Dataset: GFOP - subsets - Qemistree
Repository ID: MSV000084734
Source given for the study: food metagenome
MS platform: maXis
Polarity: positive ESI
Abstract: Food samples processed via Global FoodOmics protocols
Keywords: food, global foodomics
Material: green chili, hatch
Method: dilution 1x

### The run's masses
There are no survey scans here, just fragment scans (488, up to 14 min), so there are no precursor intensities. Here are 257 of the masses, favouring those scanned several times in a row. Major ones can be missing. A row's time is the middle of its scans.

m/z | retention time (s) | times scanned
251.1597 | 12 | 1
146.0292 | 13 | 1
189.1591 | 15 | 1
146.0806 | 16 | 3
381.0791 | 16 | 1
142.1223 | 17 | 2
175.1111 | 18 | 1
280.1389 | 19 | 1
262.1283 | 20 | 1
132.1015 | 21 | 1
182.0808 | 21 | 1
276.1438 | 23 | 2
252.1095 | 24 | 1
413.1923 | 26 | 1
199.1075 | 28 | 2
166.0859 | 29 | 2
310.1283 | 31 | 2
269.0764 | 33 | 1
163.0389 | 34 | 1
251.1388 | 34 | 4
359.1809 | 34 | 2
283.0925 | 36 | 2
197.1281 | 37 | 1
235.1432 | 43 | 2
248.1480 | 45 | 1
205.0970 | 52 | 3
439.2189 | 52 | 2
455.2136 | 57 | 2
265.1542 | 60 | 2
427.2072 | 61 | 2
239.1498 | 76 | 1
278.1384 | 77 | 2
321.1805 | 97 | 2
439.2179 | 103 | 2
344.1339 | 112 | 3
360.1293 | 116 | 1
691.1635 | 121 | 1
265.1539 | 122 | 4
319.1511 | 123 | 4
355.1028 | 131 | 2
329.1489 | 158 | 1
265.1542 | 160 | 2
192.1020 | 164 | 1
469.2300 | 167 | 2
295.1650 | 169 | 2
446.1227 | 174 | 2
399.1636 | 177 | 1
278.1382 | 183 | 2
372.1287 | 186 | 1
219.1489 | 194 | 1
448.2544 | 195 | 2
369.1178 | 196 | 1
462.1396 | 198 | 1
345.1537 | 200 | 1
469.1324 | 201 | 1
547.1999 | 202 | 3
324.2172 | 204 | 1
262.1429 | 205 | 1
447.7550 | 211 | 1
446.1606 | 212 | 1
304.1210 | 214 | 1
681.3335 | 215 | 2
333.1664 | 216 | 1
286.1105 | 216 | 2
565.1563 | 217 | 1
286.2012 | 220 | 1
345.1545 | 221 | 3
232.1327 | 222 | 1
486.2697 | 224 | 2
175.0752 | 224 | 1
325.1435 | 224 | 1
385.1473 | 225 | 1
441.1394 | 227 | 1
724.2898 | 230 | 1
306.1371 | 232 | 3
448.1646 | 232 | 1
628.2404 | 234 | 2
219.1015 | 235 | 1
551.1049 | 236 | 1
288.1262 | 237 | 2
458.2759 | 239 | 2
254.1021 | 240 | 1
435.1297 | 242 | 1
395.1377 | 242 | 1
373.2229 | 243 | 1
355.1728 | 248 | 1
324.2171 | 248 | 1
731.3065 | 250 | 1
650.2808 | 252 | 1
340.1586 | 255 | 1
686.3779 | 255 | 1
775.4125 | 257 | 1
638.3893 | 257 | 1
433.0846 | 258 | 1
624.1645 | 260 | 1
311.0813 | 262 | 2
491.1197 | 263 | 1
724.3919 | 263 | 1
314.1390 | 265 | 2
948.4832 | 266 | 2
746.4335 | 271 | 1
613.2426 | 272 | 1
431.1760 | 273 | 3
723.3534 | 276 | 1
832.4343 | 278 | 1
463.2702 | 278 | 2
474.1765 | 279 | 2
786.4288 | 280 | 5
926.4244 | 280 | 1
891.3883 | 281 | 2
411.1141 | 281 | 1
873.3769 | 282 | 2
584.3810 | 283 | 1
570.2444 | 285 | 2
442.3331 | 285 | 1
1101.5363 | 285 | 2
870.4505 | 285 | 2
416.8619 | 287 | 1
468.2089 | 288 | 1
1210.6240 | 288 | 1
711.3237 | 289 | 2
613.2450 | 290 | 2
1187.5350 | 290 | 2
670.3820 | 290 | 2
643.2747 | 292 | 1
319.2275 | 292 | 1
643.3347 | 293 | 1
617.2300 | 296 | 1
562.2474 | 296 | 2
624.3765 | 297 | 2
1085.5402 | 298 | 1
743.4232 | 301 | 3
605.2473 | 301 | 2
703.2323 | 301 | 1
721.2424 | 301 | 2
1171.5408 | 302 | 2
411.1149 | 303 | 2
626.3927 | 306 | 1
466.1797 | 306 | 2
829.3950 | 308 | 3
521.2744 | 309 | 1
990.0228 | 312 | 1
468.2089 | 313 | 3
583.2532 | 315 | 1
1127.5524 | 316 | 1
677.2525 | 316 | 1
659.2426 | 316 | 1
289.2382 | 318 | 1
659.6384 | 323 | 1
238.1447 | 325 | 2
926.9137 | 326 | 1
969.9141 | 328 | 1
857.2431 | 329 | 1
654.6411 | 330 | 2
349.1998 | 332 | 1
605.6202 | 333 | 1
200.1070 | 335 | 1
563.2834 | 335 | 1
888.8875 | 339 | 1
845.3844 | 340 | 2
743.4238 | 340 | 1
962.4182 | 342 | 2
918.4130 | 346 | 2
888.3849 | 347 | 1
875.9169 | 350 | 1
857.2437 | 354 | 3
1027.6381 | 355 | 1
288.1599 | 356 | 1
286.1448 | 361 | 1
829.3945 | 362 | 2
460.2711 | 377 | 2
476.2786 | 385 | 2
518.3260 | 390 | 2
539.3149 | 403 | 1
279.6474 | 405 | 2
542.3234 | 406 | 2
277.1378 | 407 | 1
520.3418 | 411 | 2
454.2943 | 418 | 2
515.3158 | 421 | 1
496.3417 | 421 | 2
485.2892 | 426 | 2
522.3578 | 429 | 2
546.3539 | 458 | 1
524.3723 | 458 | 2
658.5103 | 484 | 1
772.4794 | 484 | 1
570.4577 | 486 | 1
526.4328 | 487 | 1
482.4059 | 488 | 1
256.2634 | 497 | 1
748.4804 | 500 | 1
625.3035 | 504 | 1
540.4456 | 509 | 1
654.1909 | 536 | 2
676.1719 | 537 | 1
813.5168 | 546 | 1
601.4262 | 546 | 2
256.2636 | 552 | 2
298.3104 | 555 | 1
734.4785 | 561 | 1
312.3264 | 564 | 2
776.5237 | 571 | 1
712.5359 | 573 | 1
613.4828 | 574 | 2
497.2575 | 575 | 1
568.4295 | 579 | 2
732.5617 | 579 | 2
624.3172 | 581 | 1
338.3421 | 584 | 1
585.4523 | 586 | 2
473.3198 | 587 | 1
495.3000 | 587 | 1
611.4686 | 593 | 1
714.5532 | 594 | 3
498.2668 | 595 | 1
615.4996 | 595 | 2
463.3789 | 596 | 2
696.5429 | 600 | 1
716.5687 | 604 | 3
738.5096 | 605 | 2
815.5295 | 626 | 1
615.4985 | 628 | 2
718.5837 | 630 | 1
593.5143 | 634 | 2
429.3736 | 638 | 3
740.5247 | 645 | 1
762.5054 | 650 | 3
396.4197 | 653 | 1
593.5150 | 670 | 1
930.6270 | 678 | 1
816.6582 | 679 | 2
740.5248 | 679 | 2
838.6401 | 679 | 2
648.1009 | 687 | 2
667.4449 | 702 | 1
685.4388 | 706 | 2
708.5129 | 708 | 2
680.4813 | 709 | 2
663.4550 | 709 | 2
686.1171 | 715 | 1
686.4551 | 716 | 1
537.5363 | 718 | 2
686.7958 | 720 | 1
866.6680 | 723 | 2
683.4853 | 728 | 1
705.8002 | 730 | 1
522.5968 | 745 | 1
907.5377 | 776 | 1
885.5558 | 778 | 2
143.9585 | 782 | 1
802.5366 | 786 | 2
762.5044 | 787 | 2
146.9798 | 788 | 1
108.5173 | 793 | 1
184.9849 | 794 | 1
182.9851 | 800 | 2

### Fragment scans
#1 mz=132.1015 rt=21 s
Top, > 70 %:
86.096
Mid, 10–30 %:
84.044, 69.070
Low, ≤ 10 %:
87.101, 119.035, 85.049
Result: [M+H]+ of C6H13NO2; a weak lead is Leucine, CC(C)CC(N)C(=O)O or something close to it. Confidence 0.62.
Assigned peaks:
m/z 86.096 C5H12N+
m/z 84.044 C4H6NO+
m/z 69.070 C5H9+

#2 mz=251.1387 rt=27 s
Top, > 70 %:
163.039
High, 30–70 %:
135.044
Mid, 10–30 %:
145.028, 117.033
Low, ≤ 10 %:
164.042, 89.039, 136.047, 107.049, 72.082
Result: Likely Caffeoyl putrescin, NCCCCNC(=O)C=Cc1ccc(O)c(O)c1 (C13H18N2O3, [M+H]+). Confidence 0.88.
Assigned peaks:
m/z 163.039 C9H7O3+ caffeoyl acylium
m/z 135.044 C8H7O2+ from *C=Cc1ccc(O)c(O)c1
m/z 117.033 C8H5O+
Possible structures for C13H18N2O3 [M+H]+ (probability):
Caffeoyl putrescin, NCCCCNC(=O)C=Cc1ccc(O)c(O)c1 88%
not listed 12%

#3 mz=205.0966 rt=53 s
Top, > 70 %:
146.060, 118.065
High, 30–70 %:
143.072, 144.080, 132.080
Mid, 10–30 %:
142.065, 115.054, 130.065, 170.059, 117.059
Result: C11H12N2O2, seen as [M+H]+. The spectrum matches Tryptophan, NC(Cc1c[nH]c2ccccc12)C(=O)O (MSI level 2).
Assigned peaks:
m/z 170.059 C11H8NO+
m/z 146.060 C9H8NO+
m/z 144.080 C10H10N+
m/z 143.072 C10H9N+•
m/z 142.065 C10H8N+
m/z 132.080 C9H10N+ from *Cc1c[nH]c2ccccc12
m/z 130.065 C9H8N+ indolylmethyl (quinolinium)
m/z 118.065 C8H8N+ from *c1c[nH]c2ccccc12
m/z 115.054 C9H7+

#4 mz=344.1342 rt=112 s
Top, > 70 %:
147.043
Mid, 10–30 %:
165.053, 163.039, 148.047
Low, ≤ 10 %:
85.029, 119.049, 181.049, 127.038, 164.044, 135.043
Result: [M+NH4]+ of C15H18O8; a weak lead is Coumaroyl Hexoside, O=C(C=Cc1ccc(O)cc1)OC1OC(CO)C(O)C(O)C1O or something close to it. Confidence 0.56.
Assigned peaks:
m/z 181.049 C9H9O4+
m/z 163.039 C9H7O3+
m/z 147.043 C9H7O2+
m/z 119.049 C8H7O+
m/z 85.029 C4H5O2+

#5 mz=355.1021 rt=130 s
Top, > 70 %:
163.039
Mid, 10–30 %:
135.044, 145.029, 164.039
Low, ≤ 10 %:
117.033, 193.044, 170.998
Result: C16H18O9, seen as [M+H]+. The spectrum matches Chlorogenic Acid, c1(O)ccc(C=CC(=O)OC2CC(O)(C(=O)O)CC(O)C2O)cc1O (MSI level 2). The spectrum does not separate it from Cryptochlorogenic acid (O=C(C=Cc1ccc(O)c(O)c1)OC1C(O)CC(O)(C(=O)O)CC1O).
Assigned peaks:
m/z 163.039 C9H7O3+
m/z 145.029 C9H5O2+
m/z 135.044 C8H7O2+
m/z 117.033 C8H5O+

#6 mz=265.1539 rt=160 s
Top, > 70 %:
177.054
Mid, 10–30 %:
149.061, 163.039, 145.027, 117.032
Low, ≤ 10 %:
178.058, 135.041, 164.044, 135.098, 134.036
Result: [M+H]+ of C14H20N2O3; best candidate, uncertain: COc1ccc(C=CC(=O)NCCCCN)cc1O. Confidence 0.69.
Assigned peaks:
m/z 177.054 C10H9O3+
m/z 163.039 C9H7O3+
m/z 145.027 C9H5O2+
m/z 117.032 C8H5O+
Possible structures for C14H20N2O3 [M+H]+ (probability):
COc1ccc(C=CC(=O)NCCCCN)cc1O 69%
Feruloylputrescine, COc1cc(C=CC(=O)NCCCCN)ccc1O 16%
not listed 15%

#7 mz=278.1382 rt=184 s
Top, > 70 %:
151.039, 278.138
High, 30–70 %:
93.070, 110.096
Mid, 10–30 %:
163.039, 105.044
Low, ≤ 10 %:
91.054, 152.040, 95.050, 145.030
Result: Formula C15H19NO4, ion [M+H]+. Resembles Convolidine (COc1cc(C(=O)OC2CC3CCC(C2)N3)ccc1O) but not peak for peak; possibly an isomer.
Assigned peaks:
m/z 278.138 precursor
m/z 151.039 C8H7O3+
m/z 110.096 C7H12N+
m/z 93.070 C7H9+
m/z 91.054 C7H7+

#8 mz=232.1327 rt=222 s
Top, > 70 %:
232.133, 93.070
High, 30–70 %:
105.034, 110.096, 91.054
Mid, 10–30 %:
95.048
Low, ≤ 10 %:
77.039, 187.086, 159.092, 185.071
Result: [M+H]+ of C14H17NO2; best candidate, uncertain: [(1R,5S)-8-azabicyclo[3.2.1]octan-3-yl] benzoate, O=C(OC1CC2CCC(C1)N2)c1ccccc1. Confidence 0.69. Class: Benzene and substituted derivatives.
Assigned peaks:
m/z 232.133 precursor
m/z 110.096 C7H12N+
m/z 105.034 C7H5O+
m/z 93.070 C7H9+
m/z 91.054 C7H7+
m/z 77.039 C6H5+
Possible structures for C14H17NO2 [M+H]+ (probability):
[(1R,5S)-8-azabicyclo[3.2.1]octan-3-yl] benzoate, O=C(OC1CC2CCC(C1)N2)c1ccccc1 69%
not listed 31%

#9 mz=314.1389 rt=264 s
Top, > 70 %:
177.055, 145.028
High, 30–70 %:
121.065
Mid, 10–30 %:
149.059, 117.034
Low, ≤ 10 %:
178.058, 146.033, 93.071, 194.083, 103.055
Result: [M+H]+ of feruloyltyramine (C18H19NO4); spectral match. COc1cc(C=CC(=O)NCCc2ccc(O)cc2)ccc1O.
Assigned peaks:
m/z 177.055 C10H9O3+ feruloyl acylium
m/z 149.059 C9H9O2+ from *C=Cc1ccc(O)c(OC)c1
m/z 145.028 C9H5O2+
m/z 121.065 C8H9O+ from *CCc1ccc(O)cc1
m/z 117.034 C8H5O+
m/z 103.055 C8H7+
m/z 93.071 C7H9+

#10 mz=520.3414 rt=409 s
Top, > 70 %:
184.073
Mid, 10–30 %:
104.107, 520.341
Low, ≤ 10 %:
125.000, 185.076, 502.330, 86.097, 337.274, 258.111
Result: LPC 18:2, C26H50NO7P, [M+H]+; lysophosphatidylcholine by its class-specific fragments.
Assigned peaks:
m/z 520.341 precursor
m/z 502.330 C26H49NO6P+
m/z 184.073 C5H15NO4P+
m/z 125.000 C2H6O4P+
m/z 104.107 C5H14NO+

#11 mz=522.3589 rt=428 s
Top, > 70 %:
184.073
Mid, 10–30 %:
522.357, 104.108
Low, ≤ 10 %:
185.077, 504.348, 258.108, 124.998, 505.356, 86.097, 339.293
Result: Level 3: LPC 18:1 | C26H52NO7P | [M+H]+. Double-bond position and branching are not determined.
Assigned peaks:
m/z 522.357 precursor
m/z 504.348 C26H51NO6P+
m/z 184.073 C5H15NO4P+
m/z 104.108 C5H14NO+

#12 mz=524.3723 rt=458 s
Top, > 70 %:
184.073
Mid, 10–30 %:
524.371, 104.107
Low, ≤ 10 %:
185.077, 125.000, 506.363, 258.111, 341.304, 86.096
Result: C26H54NO7P, seen as [M+H]+: LPC 18:0.
Assigned peaks:
m/z 524.371 precursor
m/z 506.363 C26H53NO6P+
m/z 341.304 C21H41O3+
m/z 184.073 C5H15NO4P+
m/z 125.000 C2H6O4P+
m/z 104.107 C5H14NO+
m/z 86.096 C5H12N+

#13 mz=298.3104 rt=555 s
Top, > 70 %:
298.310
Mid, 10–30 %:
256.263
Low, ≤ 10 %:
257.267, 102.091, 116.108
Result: [M+H]+ of C19H39NO; a weak lead is N-ethylheptadecanamide, CCCCCCCCCCCCCCCCC(=O)NCC or something close to it. Confidence 0.51.
Assigned peaks:
m/z 298.310 precursor
m/z 256.263 C16H34NO+
m/z 116.108 C6H14NO+
m/z 102.091 C5H12NO+

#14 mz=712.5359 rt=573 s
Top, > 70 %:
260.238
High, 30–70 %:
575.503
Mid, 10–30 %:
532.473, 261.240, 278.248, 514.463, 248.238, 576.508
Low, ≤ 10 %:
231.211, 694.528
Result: Tentatively the lipid HexCer 34:3;O3 (C40H73NO9, [M+H]+). Confidence 0.68.
Assigned peaks:
m/z 694.528 C40H72NO8+
m/z 575.503 C37H67O4+
m/z 532.473 C34H62NO3+
m/z 514.463 C34H60NO2+
m/z 278.248 C18H32NO+
m/z 260.238 C18H30N+
m/z 248.238 C17H30N+
m/z 231.211 C17H27+

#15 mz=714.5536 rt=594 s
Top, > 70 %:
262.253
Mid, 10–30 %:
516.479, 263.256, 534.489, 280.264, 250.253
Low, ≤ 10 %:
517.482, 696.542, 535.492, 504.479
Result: Tentatively the lipid HexCer 34:2;O3 (C40H75NO9, [M+H]+). Confidence 0.53.
Assigned peaks:
m/z 696.542 C40H74NO8+
m/z 534.489 C34H64NO3+
m/z 516.479 C34H62NO2+
m/z 504.479 C33H62NO2+
m/z 280.264 C18H34NO+
m/z 262.253 C18H32N+
m/z 250.253 C17H32N+

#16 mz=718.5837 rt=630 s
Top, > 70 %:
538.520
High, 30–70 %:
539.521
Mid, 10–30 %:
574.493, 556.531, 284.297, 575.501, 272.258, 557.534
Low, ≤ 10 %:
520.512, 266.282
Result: Tentatively the lipid HexCer 34:0;O3 (C40H79NO9, [M+H]+). Confidence 0.68.
Assigned peaks:
m/z 575.501 C37H67O4+
m/z 574.493 C37H66O4+•
m/z 556.531 C34H70NO4+
m/z 538.520 C34H68NO3+
m/z 272.258 C16H34NO2+

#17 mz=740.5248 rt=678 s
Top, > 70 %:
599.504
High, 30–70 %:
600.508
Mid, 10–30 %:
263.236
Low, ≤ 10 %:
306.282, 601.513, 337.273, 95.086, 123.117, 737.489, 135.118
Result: phosphatidylethanolamine; PE 36:4; C41H74NO8P; [M+H]+.
Assigned peaks:
m/z 599.504 C39H67O4+
m/z 337.273 C21H37O3+
m/z 263.236 C18H31O+

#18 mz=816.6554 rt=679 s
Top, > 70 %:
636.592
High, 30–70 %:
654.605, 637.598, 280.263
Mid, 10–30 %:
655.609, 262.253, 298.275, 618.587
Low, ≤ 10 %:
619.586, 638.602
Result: Tentatively the lipid HexCer 40:1;O4 (C46H89NO10, [M+H]+). Confidence 0.67.
Assigned peaks:
m/z 654.605 C40H80NO5+
m/z 636.592 C40H78NO4+
m/z 298.275 C18H36NO2+
m/z 280.263 C18H34NO+
m/z 262.253 C18H32N+

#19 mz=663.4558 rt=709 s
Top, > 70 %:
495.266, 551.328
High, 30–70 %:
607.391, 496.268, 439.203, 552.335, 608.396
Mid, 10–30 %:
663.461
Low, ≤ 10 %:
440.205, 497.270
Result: [M+H]+ of Tris(2,4-di-tert-butylphenyl)phosphate (C42H63O4P); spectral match. CC(C)(C)c1ccc(OP(=O)(Oc2ccc(C(C)(C)C)cc2C(C)(C)C)Oc2ccc(C(C)(C)C)cc2C(C)(C)C)c(C(C)(C)C)c1.
Assigned peaks:
m/z 608.396 C38H57O4P+•
m/z 607.391 C38H56O4P+
m/z 551.328 C34H48O4P+
m/z 495.266 C30H40O4P+
m/z 439.203 C26H32O4P+

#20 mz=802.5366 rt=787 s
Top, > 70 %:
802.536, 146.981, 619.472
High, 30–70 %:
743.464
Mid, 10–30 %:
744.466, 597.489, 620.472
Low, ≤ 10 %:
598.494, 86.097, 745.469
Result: Lipid PC 36:5 (C44H78NO8P, [M+Na]+); chains and positions are not fixed. Confidence 0.98.
Assigned peaks:
m/z 802.536 precursor
m/z 743.464 C41H69NaO8P+
m/z 146.981 C2H5NaO4P+
m/z 86.097 C5H12N+

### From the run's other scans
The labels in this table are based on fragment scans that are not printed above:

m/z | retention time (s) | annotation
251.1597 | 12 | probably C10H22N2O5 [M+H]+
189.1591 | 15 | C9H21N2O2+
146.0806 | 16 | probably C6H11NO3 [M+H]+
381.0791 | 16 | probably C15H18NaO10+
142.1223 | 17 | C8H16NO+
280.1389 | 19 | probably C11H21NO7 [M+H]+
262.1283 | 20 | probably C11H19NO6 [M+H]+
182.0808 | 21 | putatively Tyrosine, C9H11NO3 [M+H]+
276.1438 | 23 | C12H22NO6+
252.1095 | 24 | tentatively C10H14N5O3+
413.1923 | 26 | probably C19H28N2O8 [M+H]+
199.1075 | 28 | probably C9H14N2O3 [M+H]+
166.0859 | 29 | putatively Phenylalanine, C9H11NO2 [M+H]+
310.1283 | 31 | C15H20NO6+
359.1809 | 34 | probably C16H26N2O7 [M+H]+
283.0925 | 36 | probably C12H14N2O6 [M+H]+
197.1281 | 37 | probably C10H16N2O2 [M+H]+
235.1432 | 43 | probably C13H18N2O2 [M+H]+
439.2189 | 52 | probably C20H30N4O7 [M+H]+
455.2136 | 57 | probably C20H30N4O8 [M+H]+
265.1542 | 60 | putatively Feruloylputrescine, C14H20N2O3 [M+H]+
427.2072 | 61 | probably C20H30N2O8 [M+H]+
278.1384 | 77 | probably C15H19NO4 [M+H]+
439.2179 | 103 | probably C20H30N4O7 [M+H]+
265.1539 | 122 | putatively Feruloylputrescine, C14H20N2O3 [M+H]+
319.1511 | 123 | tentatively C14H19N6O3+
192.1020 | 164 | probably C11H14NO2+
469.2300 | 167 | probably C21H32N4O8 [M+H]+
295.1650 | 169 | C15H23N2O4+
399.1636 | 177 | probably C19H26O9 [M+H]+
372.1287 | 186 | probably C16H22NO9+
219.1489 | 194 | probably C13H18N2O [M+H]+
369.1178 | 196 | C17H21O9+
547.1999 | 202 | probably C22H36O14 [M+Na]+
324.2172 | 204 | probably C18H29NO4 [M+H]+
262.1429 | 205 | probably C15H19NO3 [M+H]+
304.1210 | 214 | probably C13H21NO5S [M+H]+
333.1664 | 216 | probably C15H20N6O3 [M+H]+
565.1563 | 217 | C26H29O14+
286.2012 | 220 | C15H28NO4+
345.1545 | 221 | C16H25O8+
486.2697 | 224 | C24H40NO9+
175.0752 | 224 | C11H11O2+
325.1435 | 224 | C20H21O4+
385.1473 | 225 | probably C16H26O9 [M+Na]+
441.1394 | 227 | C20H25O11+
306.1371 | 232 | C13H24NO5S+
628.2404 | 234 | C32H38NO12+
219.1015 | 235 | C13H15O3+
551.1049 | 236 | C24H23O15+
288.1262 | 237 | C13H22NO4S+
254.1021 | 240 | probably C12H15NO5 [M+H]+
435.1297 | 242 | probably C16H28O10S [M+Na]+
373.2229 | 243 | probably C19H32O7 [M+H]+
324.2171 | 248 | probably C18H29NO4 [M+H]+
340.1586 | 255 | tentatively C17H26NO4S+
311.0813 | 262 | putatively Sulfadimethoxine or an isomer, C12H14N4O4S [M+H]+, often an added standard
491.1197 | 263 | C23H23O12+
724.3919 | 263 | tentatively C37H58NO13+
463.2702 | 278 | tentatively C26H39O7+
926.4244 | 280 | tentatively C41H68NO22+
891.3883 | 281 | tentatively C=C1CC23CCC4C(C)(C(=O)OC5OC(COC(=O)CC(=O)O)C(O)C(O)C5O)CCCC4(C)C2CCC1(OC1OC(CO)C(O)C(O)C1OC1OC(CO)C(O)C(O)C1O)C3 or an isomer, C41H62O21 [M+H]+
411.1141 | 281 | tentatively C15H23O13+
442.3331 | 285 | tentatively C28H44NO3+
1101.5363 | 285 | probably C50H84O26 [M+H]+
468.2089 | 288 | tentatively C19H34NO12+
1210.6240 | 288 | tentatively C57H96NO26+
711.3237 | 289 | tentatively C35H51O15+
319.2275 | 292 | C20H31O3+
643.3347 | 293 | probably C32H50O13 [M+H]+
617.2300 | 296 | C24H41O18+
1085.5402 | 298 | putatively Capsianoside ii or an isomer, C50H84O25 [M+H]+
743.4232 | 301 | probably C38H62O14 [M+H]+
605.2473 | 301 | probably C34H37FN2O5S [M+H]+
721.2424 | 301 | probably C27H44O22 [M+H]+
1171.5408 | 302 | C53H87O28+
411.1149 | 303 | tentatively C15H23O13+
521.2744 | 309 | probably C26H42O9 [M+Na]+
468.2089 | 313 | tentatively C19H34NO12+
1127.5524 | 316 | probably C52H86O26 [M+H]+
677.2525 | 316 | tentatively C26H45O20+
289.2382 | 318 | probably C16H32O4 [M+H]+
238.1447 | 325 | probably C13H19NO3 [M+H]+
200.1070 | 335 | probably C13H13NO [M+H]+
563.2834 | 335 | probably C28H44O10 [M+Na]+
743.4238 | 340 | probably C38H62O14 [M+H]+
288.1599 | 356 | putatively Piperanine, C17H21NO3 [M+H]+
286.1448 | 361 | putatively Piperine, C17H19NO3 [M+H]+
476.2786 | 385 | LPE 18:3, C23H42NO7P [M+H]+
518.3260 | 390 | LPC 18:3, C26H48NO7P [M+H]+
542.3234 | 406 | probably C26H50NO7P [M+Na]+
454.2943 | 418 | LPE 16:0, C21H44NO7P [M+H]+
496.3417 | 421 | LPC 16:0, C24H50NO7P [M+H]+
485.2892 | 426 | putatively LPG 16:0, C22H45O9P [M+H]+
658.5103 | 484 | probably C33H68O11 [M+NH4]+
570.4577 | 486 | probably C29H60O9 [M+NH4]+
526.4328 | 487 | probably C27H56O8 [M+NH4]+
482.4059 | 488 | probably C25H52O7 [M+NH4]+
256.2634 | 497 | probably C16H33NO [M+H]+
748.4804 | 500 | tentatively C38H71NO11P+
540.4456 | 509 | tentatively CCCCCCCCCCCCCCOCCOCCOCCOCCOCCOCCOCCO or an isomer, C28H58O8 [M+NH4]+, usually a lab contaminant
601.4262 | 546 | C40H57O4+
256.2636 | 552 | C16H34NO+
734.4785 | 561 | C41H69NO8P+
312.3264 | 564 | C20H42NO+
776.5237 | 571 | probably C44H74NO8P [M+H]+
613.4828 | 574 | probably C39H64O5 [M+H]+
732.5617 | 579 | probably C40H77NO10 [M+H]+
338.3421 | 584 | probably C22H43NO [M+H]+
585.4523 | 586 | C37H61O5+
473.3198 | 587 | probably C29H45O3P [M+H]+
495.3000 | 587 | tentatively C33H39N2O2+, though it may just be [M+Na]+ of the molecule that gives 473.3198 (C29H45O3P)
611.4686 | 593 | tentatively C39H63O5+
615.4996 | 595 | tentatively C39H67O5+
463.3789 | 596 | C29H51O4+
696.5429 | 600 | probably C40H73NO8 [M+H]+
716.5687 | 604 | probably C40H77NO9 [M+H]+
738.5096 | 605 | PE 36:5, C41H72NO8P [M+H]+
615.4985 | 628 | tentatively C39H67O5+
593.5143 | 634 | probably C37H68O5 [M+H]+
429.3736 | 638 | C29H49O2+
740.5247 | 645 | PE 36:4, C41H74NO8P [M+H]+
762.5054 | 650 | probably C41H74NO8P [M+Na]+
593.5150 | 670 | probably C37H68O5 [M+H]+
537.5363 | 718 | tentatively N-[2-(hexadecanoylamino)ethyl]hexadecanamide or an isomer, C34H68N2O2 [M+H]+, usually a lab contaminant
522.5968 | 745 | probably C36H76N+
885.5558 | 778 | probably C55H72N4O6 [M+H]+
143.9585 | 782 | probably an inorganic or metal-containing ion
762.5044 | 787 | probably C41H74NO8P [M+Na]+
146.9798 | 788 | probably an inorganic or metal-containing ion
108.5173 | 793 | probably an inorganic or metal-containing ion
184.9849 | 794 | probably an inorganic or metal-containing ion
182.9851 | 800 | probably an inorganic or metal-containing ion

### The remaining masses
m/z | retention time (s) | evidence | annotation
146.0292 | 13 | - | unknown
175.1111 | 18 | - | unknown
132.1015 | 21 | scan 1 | tentatively Leucine or an isomer, C6H13NO2 [M+H]+
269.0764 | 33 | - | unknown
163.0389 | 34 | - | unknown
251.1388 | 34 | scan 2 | likely Caffeoyl putrescin, C13H18N2O3 [M+H]+
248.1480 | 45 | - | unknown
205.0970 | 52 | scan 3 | putatively Tryptophan, C11H12N2O2 [M+H]+
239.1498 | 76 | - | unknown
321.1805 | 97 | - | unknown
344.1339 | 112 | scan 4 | tentatively Coumaroyl Hexoside or an isomer, C15H18O8 [M+NH4]+
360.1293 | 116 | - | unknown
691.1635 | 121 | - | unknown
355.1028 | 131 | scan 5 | putatively Chlorogenic Acid or an isomer, C16H18O9 [M+H]+
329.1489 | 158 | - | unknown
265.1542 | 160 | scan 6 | tentatively COc1ccc(C=CC(=O)NCCCCN)cc1O, C14H20N2O3 [M+H]+
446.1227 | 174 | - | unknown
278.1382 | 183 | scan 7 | tentatively Convolidine or an isomer, C15H19NO4 [M+H]+
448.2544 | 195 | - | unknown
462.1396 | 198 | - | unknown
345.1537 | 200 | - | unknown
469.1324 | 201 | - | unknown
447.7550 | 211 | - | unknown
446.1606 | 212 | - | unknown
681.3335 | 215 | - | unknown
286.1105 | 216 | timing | probably [M+H-H2O]+ of the molecule that gives 304.1210 (C13H21NO5S)
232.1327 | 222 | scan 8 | tentatively [(1R,5S)-8-azabicyclo[3.2.1]octan-3-yl] benzoate, C14H17NO2 [M+H]+
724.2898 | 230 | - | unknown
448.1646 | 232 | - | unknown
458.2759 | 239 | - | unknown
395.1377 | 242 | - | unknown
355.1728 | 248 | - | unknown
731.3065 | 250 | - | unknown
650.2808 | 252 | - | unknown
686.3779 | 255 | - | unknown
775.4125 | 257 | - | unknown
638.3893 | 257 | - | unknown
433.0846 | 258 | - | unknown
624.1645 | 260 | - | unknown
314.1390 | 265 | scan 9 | putatively feruloyltyramine, C18H19NO4 [M+H]+
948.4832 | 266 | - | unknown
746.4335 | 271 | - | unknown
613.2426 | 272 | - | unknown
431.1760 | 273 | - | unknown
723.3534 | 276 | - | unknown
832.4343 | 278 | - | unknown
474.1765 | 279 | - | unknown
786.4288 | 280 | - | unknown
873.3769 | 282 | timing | probably [M+H-H2O]+ of the molecule that gives 891.3883 (C41H62O21)
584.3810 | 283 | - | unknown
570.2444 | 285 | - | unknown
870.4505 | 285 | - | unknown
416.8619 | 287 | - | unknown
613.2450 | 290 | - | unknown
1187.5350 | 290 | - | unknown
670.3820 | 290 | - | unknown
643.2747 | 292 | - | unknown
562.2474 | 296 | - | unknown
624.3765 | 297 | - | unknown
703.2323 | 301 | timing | probably [M+H-H2O]+ of the molecule that gives 721.2424 (C27H44O22)
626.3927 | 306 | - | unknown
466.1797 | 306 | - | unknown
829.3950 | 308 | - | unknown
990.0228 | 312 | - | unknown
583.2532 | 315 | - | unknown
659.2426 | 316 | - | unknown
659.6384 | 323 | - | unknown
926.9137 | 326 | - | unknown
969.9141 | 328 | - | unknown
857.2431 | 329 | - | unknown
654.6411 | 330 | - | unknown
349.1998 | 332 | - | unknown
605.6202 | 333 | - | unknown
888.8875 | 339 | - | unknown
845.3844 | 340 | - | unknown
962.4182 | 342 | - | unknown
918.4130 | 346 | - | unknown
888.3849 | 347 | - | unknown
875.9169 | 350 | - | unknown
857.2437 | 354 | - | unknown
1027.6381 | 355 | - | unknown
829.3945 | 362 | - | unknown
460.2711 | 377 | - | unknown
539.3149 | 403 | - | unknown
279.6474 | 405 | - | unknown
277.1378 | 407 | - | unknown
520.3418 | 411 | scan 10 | LPC 18:2, C26H50NO7P [M+H]+
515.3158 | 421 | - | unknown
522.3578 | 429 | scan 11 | LPC 18:1, C26H52NO7P [M+H]+
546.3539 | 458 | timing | probably [M+Na]+ of the molecule that gives 524.3723 (putatively LPC 18:0)
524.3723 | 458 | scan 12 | putatively LPC 18:0, C26H54NO7P [M+H]+
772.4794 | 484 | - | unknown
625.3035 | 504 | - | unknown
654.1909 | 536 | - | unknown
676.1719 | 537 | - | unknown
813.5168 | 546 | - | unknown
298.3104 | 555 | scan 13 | tentatively N-ethylheptadecanamide or an isomer, C19H39NO [M+H]+, usually a lab contaminant
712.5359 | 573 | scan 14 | tentatively HexCer 34:3;O3, C40H73NO9 [M+H]+
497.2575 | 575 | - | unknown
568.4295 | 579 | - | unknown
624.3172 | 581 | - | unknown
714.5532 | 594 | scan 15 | tentatively HexCer 34:2;O3, C40H75NO9 [M+H]+
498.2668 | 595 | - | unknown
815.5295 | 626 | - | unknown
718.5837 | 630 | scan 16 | tentatively HexCer 34:0;O3, C40H79NO9 [M+H]+
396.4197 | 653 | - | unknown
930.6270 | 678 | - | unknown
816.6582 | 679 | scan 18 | tentatively HexCer 40:1;O4, C46H89NO10 [M+H]+
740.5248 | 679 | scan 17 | PE 36:4, C41H74NO8P [M+H]+
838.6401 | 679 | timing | probably [M+Na]+ of the molecule that gives 816.6582 (tentatively HexCer 40:1;O4)
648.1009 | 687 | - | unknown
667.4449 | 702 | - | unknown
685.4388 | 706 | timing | probably [M+Na]+ of the molecule that gives 663.4550 (putatively Tris(2,4-di-tert-butylphenyl)phosphate), usually a lab contaminant
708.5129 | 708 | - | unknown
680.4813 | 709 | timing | probably [M+NH4]+ of the molecule that gives 663.4550 (putatively Tris(2,4-di-tert-butylphenyl)phosphate), usually a lab contaminant
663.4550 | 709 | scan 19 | putatively Tris(2,4-di-tert-butylphenyl)phosphate, C42H63O4P [M+H]+, usually a lab contaminant
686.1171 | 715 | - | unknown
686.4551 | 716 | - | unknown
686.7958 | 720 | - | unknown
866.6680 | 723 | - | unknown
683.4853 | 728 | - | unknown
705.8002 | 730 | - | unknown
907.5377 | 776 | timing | probably [M+Na]+ of the molecule that gives 885.5558 (C55H72N4O6)
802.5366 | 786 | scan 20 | PC 36:5, C44H78NO8P [M+Na]+

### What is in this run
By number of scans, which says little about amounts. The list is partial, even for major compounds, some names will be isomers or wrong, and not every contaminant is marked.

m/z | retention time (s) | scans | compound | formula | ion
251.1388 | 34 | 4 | likely Caffeoyl putrescin | C13H18N2O3 | [M+H]+
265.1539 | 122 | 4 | putatively Feruloylputrescine | C14H20N2O3 | [M+H]+
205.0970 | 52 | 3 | putatively Tryptophan | C11H12N2O2 | [M+H]+
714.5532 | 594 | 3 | tentatively HexCer 34:2;O3 | C40H75NO9 | [M+H]+
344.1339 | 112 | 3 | tentatively Coumaroyl Hexoside or an isomer | C15H18O8 | [M+NH4]+
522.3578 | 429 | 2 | LPC 18:1 | C26H52NO7P | [M+H]+
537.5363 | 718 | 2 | tentatively N-[2-(hexadecanoylamino)ethyl]hexadecanamide or an isomer, usually a lab contaminant | C34H68N2O2 | [M+H]+
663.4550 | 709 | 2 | putatively Tris(2,4-di-tert-butylphenyl)phosphate, usually a lab contaminant | C42H63O4P | [M+H]+
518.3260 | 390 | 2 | LPC 18:3 | C26H48NO7P | [M+H]+
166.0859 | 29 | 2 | putatively Phenylalanine | C9H11NO2 | [M+H]+
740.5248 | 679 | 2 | PE 36:4 | C41H74NO8P | [M+H]+
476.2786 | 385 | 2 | LPE 18:3 | C23H42NO7P | [M+H]+
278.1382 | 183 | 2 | tentatively Convolidine or an isomer | C15H19NO4 | [M+H]+
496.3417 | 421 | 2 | LPC 16:0 | C24H50NO7P | [M+H]+
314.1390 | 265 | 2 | putatively feruloyltyramine | C18H19NO4 | [M+H]+
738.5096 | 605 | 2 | PE 36:5 | C41H72NO8P | [M+H]+
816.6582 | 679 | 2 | tentatively HexCer 40:1;O4 | C46H89NO10 | [M+H]+
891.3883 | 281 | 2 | tentatively C=C1CC23CCC4C(C)(C(=O)OC5OC(COC(=O)CC(=O)O)C(O)C(O)C5O)CCCC4(C)C2CCC1(OC1OC(CO)C(O)C(O)C1OC1OC(CO)C(O)C(O)C1O)C3 or an isomer | C41H62O21 | [M+H]+
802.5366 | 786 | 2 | PC 36:5 | C44H78NO8P | [M+Na]+
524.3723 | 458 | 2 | putatively LPC 18:0 | C26H54NO7P | [M+H]+
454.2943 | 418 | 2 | LPE 16:0 | C21H44NO7P | [M+H]+
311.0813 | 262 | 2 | putatively Sulfadimethoxine or an isomer, often an added standard | C12H14N4O4S | [M+H]+
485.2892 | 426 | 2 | putatively LPG 16:0 | C22H45O9P | [M+H]+
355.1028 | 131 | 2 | putatively Chlorogenic Acid or an isomer | C16H18O9 | [M+H]+
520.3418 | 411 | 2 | LPC 18:2 | C26H50NO7P | [M+H]+
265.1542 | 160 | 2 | tentatively COc1ccc(C=CC(=O)NCCCCN)cc1O | C14H20N2O3 | [M+H]+
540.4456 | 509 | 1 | tentatively CCCCCCCCCCCCCCOCCOCCOCCOCCOCCOCCOCCO or an isomer, usually a lab contaminant | C28H58O8 | [M+NH4]+
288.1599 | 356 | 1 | putatively Piperanine | C17H21NO3 | [M+H]+
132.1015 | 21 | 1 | tentatively Leucine or an isomer | C6H13NO2 | [M+H]+
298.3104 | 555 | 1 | tentatively N-ethylheptadecanamide or an isomer, usually a lab contaminant | C19H39NO | [M+H]+
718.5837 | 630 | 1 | tentatively HexCer 34:0;O3 | C40H79NO9 | [M+H]+
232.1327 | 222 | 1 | tentatively [(1R,5S)-8-azabicyclo[3.2.1]octan-3-yl] benzoate | C14H17NO2 | [M+H]+
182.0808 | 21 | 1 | putatively Tyrosine | C9H11NO3 | [M+H]+
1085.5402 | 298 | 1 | putatively Capsianoside ii or an isomer | C50H84O25 | [M+H]+
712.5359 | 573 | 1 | tentatively HexCer 34:3;O3 | C40H73NO9 | [M+H]+
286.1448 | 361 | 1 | putatively Piperine | C17H19NO3 | [M+H]+